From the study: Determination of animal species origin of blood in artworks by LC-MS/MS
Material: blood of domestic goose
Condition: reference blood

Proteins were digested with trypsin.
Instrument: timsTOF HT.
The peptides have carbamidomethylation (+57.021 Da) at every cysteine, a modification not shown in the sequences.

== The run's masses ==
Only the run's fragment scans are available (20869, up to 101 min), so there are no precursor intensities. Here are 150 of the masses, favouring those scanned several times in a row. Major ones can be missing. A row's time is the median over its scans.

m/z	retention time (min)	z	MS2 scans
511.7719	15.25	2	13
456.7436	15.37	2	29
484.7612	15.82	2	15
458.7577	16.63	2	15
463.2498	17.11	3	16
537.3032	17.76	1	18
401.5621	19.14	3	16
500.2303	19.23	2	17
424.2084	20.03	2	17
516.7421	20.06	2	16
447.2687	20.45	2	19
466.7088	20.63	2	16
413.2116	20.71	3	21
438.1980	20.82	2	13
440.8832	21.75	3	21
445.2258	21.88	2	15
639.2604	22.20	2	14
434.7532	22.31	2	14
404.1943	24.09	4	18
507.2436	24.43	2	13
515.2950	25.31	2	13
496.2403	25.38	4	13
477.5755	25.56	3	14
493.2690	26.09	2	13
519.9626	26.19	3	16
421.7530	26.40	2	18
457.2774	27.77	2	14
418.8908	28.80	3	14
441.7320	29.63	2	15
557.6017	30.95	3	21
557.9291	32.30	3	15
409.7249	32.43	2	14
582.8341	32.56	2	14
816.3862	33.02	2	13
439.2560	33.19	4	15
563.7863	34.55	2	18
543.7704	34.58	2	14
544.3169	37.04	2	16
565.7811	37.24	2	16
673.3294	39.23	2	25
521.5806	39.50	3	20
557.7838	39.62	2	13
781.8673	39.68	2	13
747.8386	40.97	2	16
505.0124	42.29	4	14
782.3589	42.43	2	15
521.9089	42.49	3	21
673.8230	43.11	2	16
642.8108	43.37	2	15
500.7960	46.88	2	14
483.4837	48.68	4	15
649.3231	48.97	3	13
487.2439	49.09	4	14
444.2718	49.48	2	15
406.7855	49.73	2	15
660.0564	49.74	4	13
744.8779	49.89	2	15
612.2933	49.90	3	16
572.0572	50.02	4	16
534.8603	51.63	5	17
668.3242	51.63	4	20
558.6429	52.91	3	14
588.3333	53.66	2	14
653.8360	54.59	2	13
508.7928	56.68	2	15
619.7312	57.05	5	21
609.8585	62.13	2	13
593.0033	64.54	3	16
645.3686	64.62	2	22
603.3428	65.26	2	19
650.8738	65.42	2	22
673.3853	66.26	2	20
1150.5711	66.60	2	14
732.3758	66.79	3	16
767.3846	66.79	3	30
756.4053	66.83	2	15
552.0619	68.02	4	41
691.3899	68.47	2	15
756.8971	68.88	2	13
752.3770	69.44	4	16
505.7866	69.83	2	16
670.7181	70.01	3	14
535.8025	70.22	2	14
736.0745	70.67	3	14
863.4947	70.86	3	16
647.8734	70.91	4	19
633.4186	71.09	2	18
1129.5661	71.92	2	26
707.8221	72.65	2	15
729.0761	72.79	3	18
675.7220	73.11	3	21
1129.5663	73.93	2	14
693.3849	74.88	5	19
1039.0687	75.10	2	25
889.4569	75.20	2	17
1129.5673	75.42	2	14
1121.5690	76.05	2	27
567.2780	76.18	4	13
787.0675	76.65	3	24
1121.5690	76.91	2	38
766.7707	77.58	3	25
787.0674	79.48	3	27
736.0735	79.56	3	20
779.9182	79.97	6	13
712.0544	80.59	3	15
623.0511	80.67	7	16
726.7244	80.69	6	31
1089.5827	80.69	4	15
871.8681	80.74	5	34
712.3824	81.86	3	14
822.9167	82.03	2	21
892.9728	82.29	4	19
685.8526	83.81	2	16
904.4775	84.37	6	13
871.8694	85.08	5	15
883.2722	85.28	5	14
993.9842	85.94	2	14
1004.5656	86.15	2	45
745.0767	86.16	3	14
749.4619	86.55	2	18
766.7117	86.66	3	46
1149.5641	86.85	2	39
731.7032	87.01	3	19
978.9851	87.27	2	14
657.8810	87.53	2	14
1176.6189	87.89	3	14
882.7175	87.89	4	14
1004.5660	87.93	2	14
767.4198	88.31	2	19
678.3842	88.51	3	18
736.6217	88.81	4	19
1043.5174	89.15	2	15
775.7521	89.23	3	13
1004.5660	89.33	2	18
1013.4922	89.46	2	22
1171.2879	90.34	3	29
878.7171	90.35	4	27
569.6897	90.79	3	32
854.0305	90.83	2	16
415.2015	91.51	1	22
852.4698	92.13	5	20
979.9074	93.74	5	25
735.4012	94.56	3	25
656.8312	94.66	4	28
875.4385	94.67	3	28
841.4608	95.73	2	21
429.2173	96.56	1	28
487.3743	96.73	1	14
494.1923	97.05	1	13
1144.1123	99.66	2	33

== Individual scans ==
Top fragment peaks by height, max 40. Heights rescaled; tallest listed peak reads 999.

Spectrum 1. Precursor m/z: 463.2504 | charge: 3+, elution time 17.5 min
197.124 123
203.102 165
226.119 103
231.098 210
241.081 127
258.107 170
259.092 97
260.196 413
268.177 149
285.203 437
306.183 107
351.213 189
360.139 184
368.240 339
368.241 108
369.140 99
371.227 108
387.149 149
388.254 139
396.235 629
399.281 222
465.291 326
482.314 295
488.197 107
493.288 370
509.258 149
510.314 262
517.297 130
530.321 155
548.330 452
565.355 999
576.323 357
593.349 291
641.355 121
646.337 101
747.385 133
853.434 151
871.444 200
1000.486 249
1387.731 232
ID: RKPQMTEEQIK - 99%
Protein: Albumin (LOC106041911, A0A8B9E9I6)
What each peak is: y2 260.196; b2-NH3 268.177; b2 285.203; int. TEE 360.139; int. EEQ-H2O 369.140; y3-NH3 371.227; int. EEQ 387.149; y3 388.254; int. TEEQ 488.197; b4-NH3 493.288; b4 510.314; y4 517.297; b5 641.355; y5 646.337; y6 747.385; b7-H2O 853.434; b7 871.444; b8 1000.486; precursor 1387.731

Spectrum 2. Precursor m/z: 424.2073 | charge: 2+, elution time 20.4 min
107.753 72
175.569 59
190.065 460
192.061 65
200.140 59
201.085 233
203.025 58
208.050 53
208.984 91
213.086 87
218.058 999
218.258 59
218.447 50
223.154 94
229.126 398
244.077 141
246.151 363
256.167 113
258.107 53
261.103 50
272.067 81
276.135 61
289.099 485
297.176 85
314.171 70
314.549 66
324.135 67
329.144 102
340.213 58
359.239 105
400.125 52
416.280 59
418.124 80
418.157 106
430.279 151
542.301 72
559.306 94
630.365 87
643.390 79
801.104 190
ID: CGAEAALR - 90%
Protein: Mitochondrial tRNA-specific 2-thiouridylase 1 (A0A8C0MJX4, Canis lupus)
What each peak is: a2 190.065; b2 218.058; int. AAL 256.167; int. GAE 258.107; a3 261.103; b3 289.099; y3 359.239; b4-H2O 400.125; y4 430.279; y5-NH3 542.301; y6 630.365

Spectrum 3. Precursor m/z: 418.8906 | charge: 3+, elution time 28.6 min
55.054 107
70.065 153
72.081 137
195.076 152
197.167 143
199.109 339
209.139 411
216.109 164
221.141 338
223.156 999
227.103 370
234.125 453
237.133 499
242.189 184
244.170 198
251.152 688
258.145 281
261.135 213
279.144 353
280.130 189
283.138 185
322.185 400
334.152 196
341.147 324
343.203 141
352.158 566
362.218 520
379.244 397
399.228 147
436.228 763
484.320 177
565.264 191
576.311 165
ID: KLHVDPENFR - 95%
Protein: Hemoglobin subunit beta-A/B (HBB, P07412, Felis catus) (or a close relative)
What each peak is: P immonium 70.065; V immonium 72.081; b2 242.189; y4++ 283.138; y2 322.185; int. PEN 341.147; int. HVD 352.158; b3-NH3 362.218; b3 379.244; y3 436.228; y4 565.264; b5-NH3 576.311

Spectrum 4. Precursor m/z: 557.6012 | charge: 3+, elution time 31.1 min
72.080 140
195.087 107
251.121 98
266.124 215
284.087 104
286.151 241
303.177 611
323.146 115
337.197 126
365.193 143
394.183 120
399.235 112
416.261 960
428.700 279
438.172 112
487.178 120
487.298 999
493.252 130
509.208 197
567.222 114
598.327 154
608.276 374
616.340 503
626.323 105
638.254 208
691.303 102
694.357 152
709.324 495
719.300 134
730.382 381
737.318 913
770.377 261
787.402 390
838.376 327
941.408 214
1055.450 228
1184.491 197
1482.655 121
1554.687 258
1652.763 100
ID: VAGHQDEFGNEALQR - 99%
Protein: Hemoglobin alpha D subunit (HBA1, A0A1V0ENH0) (or a close relative)
What each peak is: V immonium 72.080; int. GH 195.087; int. HQ 266.124; y2-NH3 286.151; y2 303.177; int. GHQ 323.146; a4 337.197; b4 365.193; int. AGHQ 394.183; y3-NH3 399.235; y3 416.261; int. GHQD 438.172; y4 487.298; b5 493.252; y5-H2O 598.327; b6 608.276; y5 616.340; a7 709.324; y6 730.382; b7 737.318; y7-NH3 770.377; y7 787.402; b9 941.408; b10 1055.450; b11 1184.491; y13-H2O 1482.655; y14-NH3 1554.687

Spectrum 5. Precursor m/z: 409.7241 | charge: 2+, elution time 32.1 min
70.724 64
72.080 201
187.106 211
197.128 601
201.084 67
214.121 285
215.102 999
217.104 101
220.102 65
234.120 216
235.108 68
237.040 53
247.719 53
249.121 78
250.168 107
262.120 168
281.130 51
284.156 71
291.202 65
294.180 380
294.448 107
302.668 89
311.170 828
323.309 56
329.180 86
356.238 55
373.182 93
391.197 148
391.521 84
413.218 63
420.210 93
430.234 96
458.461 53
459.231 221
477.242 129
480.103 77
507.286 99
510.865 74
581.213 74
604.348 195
ID: VDPVNFK - 85%; or none of these - 15%
Protein: Hemoglobin subunit alpha (HBA, P07405, Felis catus) (or a close relative)
What each peak is: V immonium 72.080; a2 187.106; b2 215.102; a3 284.156; y2 294.180; int. PVN 311.170; y3-NH3 391.197; y4 507.286; y5 604.348

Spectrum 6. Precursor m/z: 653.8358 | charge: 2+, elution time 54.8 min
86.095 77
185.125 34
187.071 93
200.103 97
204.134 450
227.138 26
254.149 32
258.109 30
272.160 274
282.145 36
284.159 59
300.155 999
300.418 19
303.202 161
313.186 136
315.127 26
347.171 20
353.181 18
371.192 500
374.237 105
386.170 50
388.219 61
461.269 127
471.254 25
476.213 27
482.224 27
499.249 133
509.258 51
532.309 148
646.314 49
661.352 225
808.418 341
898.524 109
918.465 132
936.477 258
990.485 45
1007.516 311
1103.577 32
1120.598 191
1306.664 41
ID: DAIAQFEASAVGK - 99%
Protein: Apolipoprotein A-I (A0A8B9EF00)
What each peak is: L/I immonium 86.095; b2 187.071; int. AQ 200.103; y2 204.134; a3 272.160; b3-H2O 282.145; b3 300.155; y3 303.202; int. IAQ 313.186; int. AQF 347.171; b4-H2O 353.181; b4 371.192; y4 374.237; y5 461.269; a5 471.254; int. AQFE 476.213; b5-NH3 482.224; b5 499.249; y6 532.309; b6 646.314; y7 661.352; y8 808.418; y9-H2O 918.465; y9 936.477; y10-NH3 990.485; y10 1007.516; y11-NH3 1103.577; y11 1120.598; precursor 1306.664

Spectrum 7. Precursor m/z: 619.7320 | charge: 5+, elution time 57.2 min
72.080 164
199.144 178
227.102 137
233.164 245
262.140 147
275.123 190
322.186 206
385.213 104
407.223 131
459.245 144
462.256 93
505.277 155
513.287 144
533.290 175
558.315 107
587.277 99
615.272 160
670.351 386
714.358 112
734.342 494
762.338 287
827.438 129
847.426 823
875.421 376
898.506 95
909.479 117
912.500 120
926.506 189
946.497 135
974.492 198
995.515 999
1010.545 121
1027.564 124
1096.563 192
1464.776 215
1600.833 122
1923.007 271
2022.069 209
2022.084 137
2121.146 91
ID: FLGHCFLVVVAIHHPSALTPEVHASLDK - 99%
Protein: Hemoglobin subunit alpha-A (HBA2, C7EJZ1) (or a close relative)
What each peak is: V immonium 72.080; int. VV 199.144; int. PE 227.102; a2 233.164; y2 262.140; int. HH 275.123; int. AIH 322.186; y7++ 385.213; int. AIHH 459.245; y4 462.256; y5 533.290; a5 587.277; b5 615.272; y6 670.351; a6 734.342; b6 762.338; a7 847.426; b7 875.421; a8 946.497; b8 974.492; y9 995.515; y10 1096.563; y14 1464.776; y18 1923.007; y19 2022.084; y20 2121.146

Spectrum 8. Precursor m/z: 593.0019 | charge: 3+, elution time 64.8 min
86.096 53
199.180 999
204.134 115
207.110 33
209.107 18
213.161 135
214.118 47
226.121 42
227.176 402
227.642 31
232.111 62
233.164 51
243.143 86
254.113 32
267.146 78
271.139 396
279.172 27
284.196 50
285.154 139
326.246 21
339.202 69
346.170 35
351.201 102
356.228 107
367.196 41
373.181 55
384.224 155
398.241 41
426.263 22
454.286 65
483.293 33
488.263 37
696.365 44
ID: LLGNVLVCVLAHHFGK - 90%
Protein: Hemoglobin subunit beta (HBB, P60524, Canis lupus) (or a close relative)
What each peak is: L/I immonium 86.096; a2 199.180; y2 204.134; int. VL 213.161; int. NV 214.118; b2 227.176; int. GNV 271.139; b3 284.196; int. LGN 285.154; y3 351.201; int. LGNV 384.224; b4 398.241; y4 488.263; y6 696.365

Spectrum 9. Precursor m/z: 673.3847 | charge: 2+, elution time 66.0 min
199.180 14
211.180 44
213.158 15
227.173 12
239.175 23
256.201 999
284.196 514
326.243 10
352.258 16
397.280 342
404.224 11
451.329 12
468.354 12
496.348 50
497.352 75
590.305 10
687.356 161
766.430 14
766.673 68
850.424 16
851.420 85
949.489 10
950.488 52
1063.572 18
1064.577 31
ID: LALVVYPWTQR - 98%
Protein: Globin domain-containing protein (LOC100515788, A0A8D0XFA2, Sus scrofa)
What each peak is: int. ALV 284.196; b4 397.280; y3 404.224; a5 468.354; b5 496.348; y4 590.305; y5 687.356; y6 850.424; y7 949.489

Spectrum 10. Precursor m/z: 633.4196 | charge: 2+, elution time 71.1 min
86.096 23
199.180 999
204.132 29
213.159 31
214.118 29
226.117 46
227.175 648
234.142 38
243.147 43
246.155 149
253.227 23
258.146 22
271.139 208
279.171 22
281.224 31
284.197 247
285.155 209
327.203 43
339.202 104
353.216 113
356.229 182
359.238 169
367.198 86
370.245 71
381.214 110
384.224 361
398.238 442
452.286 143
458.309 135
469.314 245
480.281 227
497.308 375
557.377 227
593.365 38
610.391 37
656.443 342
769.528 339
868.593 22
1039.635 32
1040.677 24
ID: LLGNVIVVVLAR - 90%; or LLGNVLVVVLAR - 10%
I/L variants: identical fragment masses.
Protein: Hemoglobin subunit beta (HBB, P02067, Sus scrofa) (or a close relative)
What each peak is, taking the likeliest candidate: L/I immonium 86.096; a2 199.180; int. VI 213.159; int. NV 214.118; b2 227.175; y2 246.155; int. GNV 271.139; b3 284.197; int. LGN 285.155; int. NVI 327.203; y3 359.238; a4 370.245; b4-NH3 381.214; int. LGNV 384.224; b4 398.238; y4 458.309; a5 469.314; b5-NH3 480.281; b5 497.308; y5 557.377; b6-NH3 593.365; b6 610.391; y6 656.443; y7 769.528; y8 868.593

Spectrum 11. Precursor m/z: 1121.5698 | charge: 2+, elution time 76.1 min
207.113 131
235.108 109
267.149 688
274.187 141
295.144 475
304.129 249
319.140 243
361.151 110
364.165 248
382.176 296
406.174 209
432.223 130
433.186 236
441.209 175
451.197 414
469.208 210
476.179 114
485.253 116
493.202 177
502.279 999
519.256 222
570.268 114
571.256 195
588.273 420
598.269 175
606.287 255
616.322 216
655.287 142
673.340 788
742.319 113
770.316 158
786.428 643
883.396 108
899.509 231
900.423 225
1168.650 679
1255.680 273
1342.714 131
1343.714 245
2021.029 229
ID: FFSSFGNLSSPTAILGNPMVR - 99%
Protein: Hemoglobin beta A subunit (HBB, C7EM11) (or a close relative)
What each peak is: int. FS-CO 207.113; int. FS 235.108; a2 267.149; y2 274.187; b2 295.144; int. FGN 319.140; b3-H2O 364.165; b3 382.176; int. SFGN 406.174; int. FGNL 432.223; a4 441.209; b4-H2O 451.197; b4 469.208; y4-NH3 485.253; y4 502.279; b5-H2O 598.269; y5 616.322; b6-H2O 655.287; y6 673.340; b7-NH3 770.316; y7 786.428; b8-NH3 883.396; y8 899.509; b8 900.423; y11 1168.650; y12 1255.680; y13 1342.714

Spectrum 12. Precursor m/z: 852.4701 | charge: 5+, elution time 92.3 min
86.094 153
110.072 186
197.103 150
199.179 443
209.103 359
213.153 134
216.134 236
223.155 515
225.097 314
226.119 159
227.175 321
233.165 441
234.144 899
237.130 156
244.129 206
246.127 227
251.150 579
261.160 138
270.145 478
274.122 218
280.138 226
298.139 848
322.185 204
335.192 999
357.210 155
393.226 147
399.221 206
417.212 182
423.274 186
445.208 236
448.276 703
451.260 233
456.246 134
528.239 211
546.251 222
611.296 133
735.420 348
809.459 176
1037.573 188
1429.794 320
ID: LLSHCLLVTLAAHLPAEFTPAVHASLDKFLASVSTVLTSK - 60%; or none of these - 40%
Protein: Hemoglobin subunit alpha (HBA1, P69905, Homo sapiens) (or a close relative), if the peptide is right
What each peak is: L/I immonium 86.094; H immonium 110.072; int. SH-CO 197.103; a2 199.179; int. AH 209.103; y2-H2O 216.134; int. HL-CO 223.155; int. SH 225.097; b2 227.175; int. FL-CO 233.165; y2 234.144; int. DK 244.129; int. CL-CO 246.127; int. HL 251.150; int. FL 261.160; int. TPA 270.145; int. CL 274.122; int. AAH 280.138; int. PAE 298.139; int. AHL 322.185; y3 335.192; int. LDK 357.210; int. LAAH 393.226; int. FTPA 417.212; int. PAEF 445.208; y4 448.276; b4 451.260; int. PAEFT 546.251; b5 611.296; y7 735.420; b9 1037.573; b13 1429.794

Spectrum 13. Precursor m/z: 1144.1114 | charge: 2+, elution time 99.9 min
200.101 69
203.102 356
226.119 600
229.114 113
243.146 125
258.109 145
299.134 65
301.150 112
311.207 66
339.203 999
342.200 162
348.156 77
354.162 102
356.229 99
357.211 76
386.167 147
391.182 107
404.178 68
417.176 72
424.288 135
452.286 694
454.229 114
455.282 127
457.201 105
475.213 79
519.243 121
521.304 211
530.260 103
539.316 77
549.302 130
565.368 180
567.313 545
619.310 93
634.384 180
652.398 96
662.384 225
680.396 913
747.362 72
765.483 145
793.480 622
ID: LDLPQLLPLFPYSSIAQTSSP - 90%
Protein: Histidine-rich glycoprotein (A0A8B9D1P6)
What each peak is: y2 203.102; int. AQT 301.150; int. LPQ 339.203; b3 342.200; int. PYS 348.156; y4 391.182; int. QTSS 404.178; int. LPQL 452.286; int. DLPQ 454.229; y5 519.243; a5 539.316; b5-H2O 549.302; b5 567.313; int. PYSSIA 619.310; a6 652.398; b6-H2O 662.384; b6 680.396; a7 765.483; b7 793.480

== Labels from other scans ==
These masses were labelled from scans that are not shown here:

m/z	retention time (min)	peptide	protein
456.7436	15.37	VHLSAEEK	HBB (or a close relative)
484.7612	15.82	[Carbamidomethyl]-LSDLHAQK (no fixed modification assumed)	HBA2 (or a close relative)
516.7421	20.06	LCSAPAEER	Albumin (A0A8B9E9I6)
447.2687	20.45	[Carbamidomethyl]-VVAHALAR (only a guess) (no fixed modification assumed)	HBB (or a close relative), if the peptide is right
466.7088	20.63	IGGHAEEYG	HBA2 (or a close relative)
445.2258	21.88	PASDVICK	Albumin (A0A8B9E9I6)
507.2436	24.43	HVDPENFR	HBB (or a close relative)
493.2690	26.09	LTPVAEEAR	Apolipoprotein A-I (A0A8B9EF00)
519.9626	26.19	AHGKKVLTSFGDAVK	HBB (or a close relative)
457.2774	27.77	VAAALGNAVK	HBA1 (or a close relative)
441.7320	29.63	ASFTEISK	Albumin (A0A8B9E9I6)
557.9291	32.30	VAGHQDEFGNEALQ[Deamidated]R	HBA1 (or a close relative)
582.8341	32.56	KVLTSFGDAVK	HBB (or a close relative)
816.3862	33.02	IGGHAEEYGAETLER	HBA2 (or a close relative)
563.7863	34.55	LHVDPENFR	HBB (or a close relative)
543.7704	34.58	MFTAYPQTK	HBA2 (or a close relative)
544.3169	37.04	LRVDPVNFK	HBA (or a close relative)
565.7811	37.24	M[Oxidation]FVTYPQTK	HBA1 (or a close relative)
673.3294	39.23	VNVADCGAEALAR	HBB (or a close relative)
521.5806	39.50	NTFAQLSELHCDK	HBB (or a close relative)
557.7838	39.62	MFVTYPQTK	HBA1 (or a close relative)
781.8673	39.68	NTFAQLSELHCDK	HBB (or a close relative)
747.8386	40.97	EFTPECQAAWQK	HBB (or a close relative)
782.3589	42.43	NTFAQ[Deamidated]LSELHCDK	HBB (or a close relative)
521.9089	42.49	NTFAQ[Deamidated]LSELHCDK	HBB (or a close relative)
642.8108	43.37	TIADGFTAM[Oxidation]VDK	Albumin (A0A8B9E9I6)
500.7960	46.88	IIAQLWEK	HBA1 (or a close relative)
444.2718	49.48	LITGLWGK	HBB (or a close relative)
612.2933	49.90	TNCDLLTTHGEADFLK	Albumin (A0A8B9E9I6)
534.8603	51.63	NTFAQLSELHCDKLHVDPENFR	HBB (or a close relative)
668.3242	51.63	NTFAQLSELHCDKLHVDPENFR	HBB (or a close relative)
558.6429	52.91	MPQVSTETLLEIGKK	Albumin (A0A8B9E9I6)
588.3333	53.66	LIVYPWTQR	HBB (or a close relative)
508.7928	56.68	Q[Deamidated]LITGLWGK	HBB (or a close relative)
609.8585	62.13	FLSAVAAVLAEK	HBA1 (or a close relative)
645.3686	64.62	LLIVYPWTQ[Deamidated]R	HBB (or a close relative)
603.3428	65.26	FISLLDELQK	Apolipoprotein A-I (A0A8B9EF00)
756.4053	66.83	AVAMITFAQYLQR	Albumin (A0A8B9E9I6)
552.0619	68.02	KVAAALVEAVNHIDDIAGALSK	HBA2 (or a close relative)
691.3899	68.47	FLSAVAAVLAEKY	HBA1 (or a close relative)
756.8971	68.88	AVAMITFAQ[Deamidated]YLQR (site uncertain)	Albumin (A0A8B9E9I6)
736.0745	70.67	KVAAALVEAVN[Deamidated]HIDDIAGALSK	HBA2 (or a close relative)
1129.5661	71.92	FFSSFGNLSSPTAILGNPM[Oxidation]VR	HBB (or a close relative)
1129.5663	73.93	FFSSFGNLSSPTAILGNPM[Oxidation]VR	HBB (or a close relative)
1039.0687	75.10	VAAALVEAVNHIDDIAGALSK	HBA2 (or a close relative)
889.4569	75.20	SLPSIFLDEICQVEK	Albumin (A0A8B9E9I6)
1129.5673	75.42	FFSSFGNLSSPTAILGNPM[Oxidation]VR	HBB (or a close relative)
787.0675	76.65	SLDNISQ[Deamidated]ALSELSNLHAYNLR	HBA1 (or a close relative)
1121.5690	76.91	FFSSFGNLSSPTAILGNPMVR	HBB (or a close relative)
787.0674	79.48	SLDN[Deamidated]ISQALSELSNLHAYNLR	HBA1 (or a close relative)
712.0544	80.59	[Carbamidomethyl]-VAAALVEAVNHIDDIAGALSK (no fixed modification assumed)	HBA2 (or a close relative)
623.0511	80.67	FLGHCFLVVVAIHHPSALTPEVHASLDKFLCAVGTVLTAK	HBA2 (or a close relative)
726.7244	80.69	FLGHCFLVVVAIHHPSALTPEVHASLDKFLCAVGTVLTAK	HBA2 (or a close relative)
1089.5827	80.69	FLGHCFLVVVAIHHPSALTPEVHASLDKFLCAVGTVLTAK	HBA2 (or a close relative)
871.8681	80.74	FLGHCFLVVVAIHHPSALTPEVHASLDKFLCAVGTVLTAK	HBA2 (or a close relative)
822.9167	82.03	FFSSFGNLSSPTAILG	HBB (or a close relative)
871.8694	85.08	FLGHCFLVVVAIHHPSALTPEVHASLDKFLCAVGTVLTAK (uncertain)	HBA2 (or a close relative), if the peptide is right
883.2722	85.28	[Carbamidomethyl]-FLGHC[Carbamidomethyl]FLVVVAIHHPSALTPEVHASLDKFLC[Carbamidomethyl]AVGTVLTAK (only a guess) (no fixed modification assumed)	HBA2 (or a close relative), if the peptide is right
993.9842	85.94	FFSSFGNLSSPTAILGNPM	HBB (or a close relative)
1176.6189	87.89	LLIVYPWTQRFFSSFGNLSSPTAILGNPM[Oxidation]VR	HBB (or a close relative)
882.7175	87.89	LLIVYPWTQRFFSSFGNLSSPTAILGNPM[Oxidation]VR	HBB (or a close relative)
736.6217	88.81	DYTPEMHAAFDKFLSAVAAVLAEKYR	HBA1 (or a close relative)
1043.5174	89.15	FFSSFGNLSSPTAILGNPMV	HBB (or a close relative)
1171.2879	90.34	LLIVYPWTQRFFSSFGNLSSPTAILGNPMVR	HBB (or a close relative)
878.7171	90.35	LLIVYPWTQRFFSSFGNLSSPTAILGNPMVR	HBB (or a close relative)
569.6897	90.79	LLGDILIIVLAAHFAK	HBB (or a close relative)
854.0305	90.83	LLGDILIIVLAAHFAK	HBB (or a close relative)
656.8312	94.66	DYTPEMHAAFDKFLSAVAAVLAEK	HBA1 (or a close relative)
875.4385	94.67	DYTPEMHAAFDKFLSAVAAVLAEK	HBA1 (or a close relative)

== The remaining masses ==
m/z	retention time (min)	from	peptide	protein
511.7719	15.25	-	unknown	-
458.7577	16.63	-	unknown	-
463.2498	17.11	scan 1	RKPQMTEEQIK	Albumin (A0A8B9E9I6)
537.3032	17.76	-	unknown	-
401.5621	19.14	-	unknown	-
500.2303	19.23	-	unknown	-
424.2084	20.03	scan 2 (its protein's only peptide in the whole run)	CGAEAALR	Mitochondrial tRNA-specific 2-thiouridylase 1 (A0A8C0MJX4) (rests on one peptide)
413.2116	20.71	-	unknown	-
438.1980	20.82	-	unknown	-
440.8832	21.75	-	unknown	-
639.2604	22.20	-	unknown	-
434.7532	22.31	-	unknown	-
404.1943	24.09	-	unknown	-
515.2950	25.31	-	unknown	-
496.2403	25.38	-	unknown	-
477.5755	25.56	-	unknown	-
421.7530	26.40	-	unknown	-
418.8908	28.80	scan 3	KLHVDPENFR	HBB (or a close relative)
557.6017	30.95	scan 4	VAGHQDEFGNEALQR	HBA1 (or a close relative)
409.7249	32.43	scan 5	VDPVNFK	HBA (or a close relative)
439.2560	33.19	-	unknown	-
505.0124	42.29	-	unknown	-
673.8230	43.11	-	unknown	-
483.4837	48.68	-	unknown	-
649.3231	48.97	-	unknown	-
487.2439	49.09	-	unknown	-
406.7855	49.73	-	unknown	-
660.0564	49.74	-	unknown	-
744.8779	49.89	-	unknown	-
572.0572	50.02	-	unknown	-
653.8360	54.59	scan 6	DAIAQFEASAVGK	Apolipoprotein A-I (A0A8B9EF00)
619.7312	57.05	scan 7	FLGHCFLVVVAIHHPSALTPEVHASLDK	HBA2 (or a close relative)
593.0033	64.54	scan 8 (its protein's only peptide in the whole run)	LLGNVLVCVLAHHFGK	HBB (or a close relative) (rests on one peptide)
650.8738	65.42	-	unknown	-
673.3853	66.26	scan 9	LALVVYPWTQR	Globin domain-containing protein (A0A8D0XFA2)
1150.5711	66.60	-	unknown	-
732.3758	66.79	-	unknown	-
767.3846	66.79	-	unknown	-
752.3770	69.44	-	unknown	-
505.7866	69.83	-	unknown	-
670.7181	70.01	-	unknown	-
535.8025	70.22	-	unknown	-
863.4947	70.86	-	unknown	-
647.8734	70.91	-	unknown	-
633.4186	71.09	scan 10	LLGNVIVVVLAR	HBB (or a close relative)
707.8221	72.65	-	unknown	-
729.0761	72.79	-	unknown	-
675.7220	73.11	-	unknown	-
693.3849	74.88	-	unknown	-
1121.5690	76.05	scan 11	FFSSFGNLSSPTAILGNPMVR	HBB (or a close relative)
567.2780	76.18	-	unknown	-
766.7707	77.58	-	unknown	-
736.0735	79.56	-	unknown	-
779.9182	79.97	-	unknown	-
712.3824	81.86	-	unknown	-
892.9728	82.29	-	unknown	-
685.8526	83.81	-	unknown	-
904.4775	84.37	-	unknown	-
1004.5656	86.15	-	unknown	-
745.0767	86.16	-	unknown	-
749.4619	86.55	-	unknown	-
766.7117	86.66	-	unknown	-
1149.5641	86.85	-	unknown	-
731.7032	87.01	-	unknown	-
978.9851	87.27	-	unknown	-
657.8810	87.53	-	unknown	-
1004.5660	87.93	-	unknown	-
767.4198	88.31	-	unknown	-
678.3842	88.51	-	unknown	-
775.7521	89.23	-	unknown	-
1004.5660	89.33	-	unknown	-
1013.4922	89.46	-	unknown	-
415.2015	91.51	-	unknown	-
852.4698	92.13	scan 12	LLSHCLLVTLAAHLPAEFTPAVHASLDKFLASVSTVLTSK (uncertain)	HBA1 (or a close relative), if the peptide is right
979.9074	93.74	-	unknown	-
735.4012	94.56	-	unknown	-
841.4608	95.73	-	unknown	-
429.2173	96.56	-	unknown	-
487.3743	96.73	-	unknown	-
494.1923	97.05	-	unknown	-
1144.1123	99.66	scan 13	LDLPQLLPLFPYSSIAQTSSP	Histidine-rich glycoprotein (A0A8B9D1P6)

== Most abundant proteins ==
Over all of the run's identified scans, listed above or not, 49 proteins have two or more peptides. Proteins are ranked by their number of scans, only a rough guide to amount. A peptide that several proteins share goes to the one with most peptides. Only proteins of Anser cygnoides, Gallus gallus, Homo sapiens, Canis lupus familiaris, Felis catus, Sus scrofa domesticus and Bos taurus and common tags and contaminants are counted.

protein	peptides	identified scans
Hemoglobin beta A subunit (HBB, C7EM11)	52	1084
Hemoglobin subunit alpha-A (HBA2, C7EJZ1)	51	852
Albumin (LOC106041911, A0A8B9E9I6)	48	410
Hemoglobin alpha D subunit (HBA1, A0A1V0ENH0)	21	355
Apolipoprotein A-I (A0A8B9EF00)	28	232
Carbonic anhydrase (A0A8B9E0K2)	11	71
Hemoglobin subunit beta-A/B (HBB, P07412, Felis catus)	8	68
Hemoglobin subunit beta (HBB, P02067, Sus scrofa)	7	63
Hemoglobin subunit alpha (HBA, P07405, Felis catus) (or a close relative)	7	56
Hemoglobin subunit alpha (HBA, P01965, Sus scrofa)	5	56
Histidine-rich glycoprotein (A0A8B9D1P6)	7	50
Peroxiredoxin-1 (PRDX1, P0CB50, Gallus gallus)	10	33
Actin, cytoplasmic 1 (ACTB, O18840, Canis lupus) (or a close relative)	6	25
A2ML1 protein (A0A8B9E791)	9	24
Tubulin alpha-1B chain (TUBA1B, P68363, Homo sapiens) (or a close relative)	8	23
Apolipoprotein A-IV (LOC125182720, A0A8B9EF10)	11	22
Hemopexin (HPX, A0A8B9EGH7)	6	18
Hemoglobin subunit alpha (HBA, P01966, Bos taurus)	4	18
Globin domain-containing protein (LOC100515788, A0A8D0XFA2, Sus scrofa)	2	18
Histone H4 (H4-I, P62801, Gallus gallus) (or a close relative)	4	17
Peptidyl-prolyl cis-trans isomerase (D0EKR3, Gallus gallus)	3	15
Histone H2B 1/2/3/4/6 (H2B-I, P0C1H3, Gallus gallus) (or a close relative)	3	14
Tubulin beta chain (TUBB1, A0A8B9ECY9)	9	13
C-type lectin domain-containing protein (A2M, A0A8B9DKX2)	6	12
Histone H2A-IV (P02263, Gallus gallus) (or a close relative)	3	12
Trypsin (P00761, Sus scrofa)	3	12
Heat shock 70 kDa protein (P08106, Gallus gallus) (or a close relative)	6	11
Complement C3 (A0A8B9E180)	5	11
Hemoglobin subunit alpha (HBA1, P69905, Homo sapiens)	2	11
Globin domain-containing protein (LOC100515788, A0A8D0K794, Sus scrofa)	2	11
Superoxide dismutase [Cu-Zn] (SOD1, A0A8B9DTE4)	2	9
Fetuin B (A0A8B9D1K0)	3	8
Ig-like domain-containing protein (A0A8B9E2K2)	2	8
Vimentin (VIM, A0A8B9EC79)	4	7
Hemoglobin subunit beta (HBB, P02070, Bos taurus)	3	7
Kazal-like domain-containing protein (A0A8B9EJX1)	2	7
Vitronectin (VTN, A0A8B9ETJ2)	3	5
Apolipoprotein C-III (A0A8B9IMQ2)	2	5
Beta-2-glycoprotein 1 (APOH, A0A8B9D4V1)	3	4
Hemoglobin subunit delta (HBD, P02042, Homo sapiens)	2	4
Hemoglobin subunit beta (HBB, P68871, Homo sapiens) (or a close relative)	2	4
Uncharacterized protein (A0A8B9ILB0)	2	4
Heat shock protein HSP 90-alpha (HSP90AA1, P11501, Gallus gallus)	3	3
Adenylate kinase 2, mitochondrial (AK2, P54819, Homo sapiens)	2	3
Nucleoside diphosphate kinase (O57535, Gallus gallus) (or a close relative)	2	2
Vitamin D-binding protein (A0A8B9INS6)	2	2
Alpha 2-HS glycoprotein (AHSG, A0A8B9D1N6)	2	2
Delta-aminolevulinic acid dehydratase (A0A8B9DW30)	2	2
Phosphatidylethanolamine-binding protein 1 (PEBP1, A0A8B9EIX9)	2	2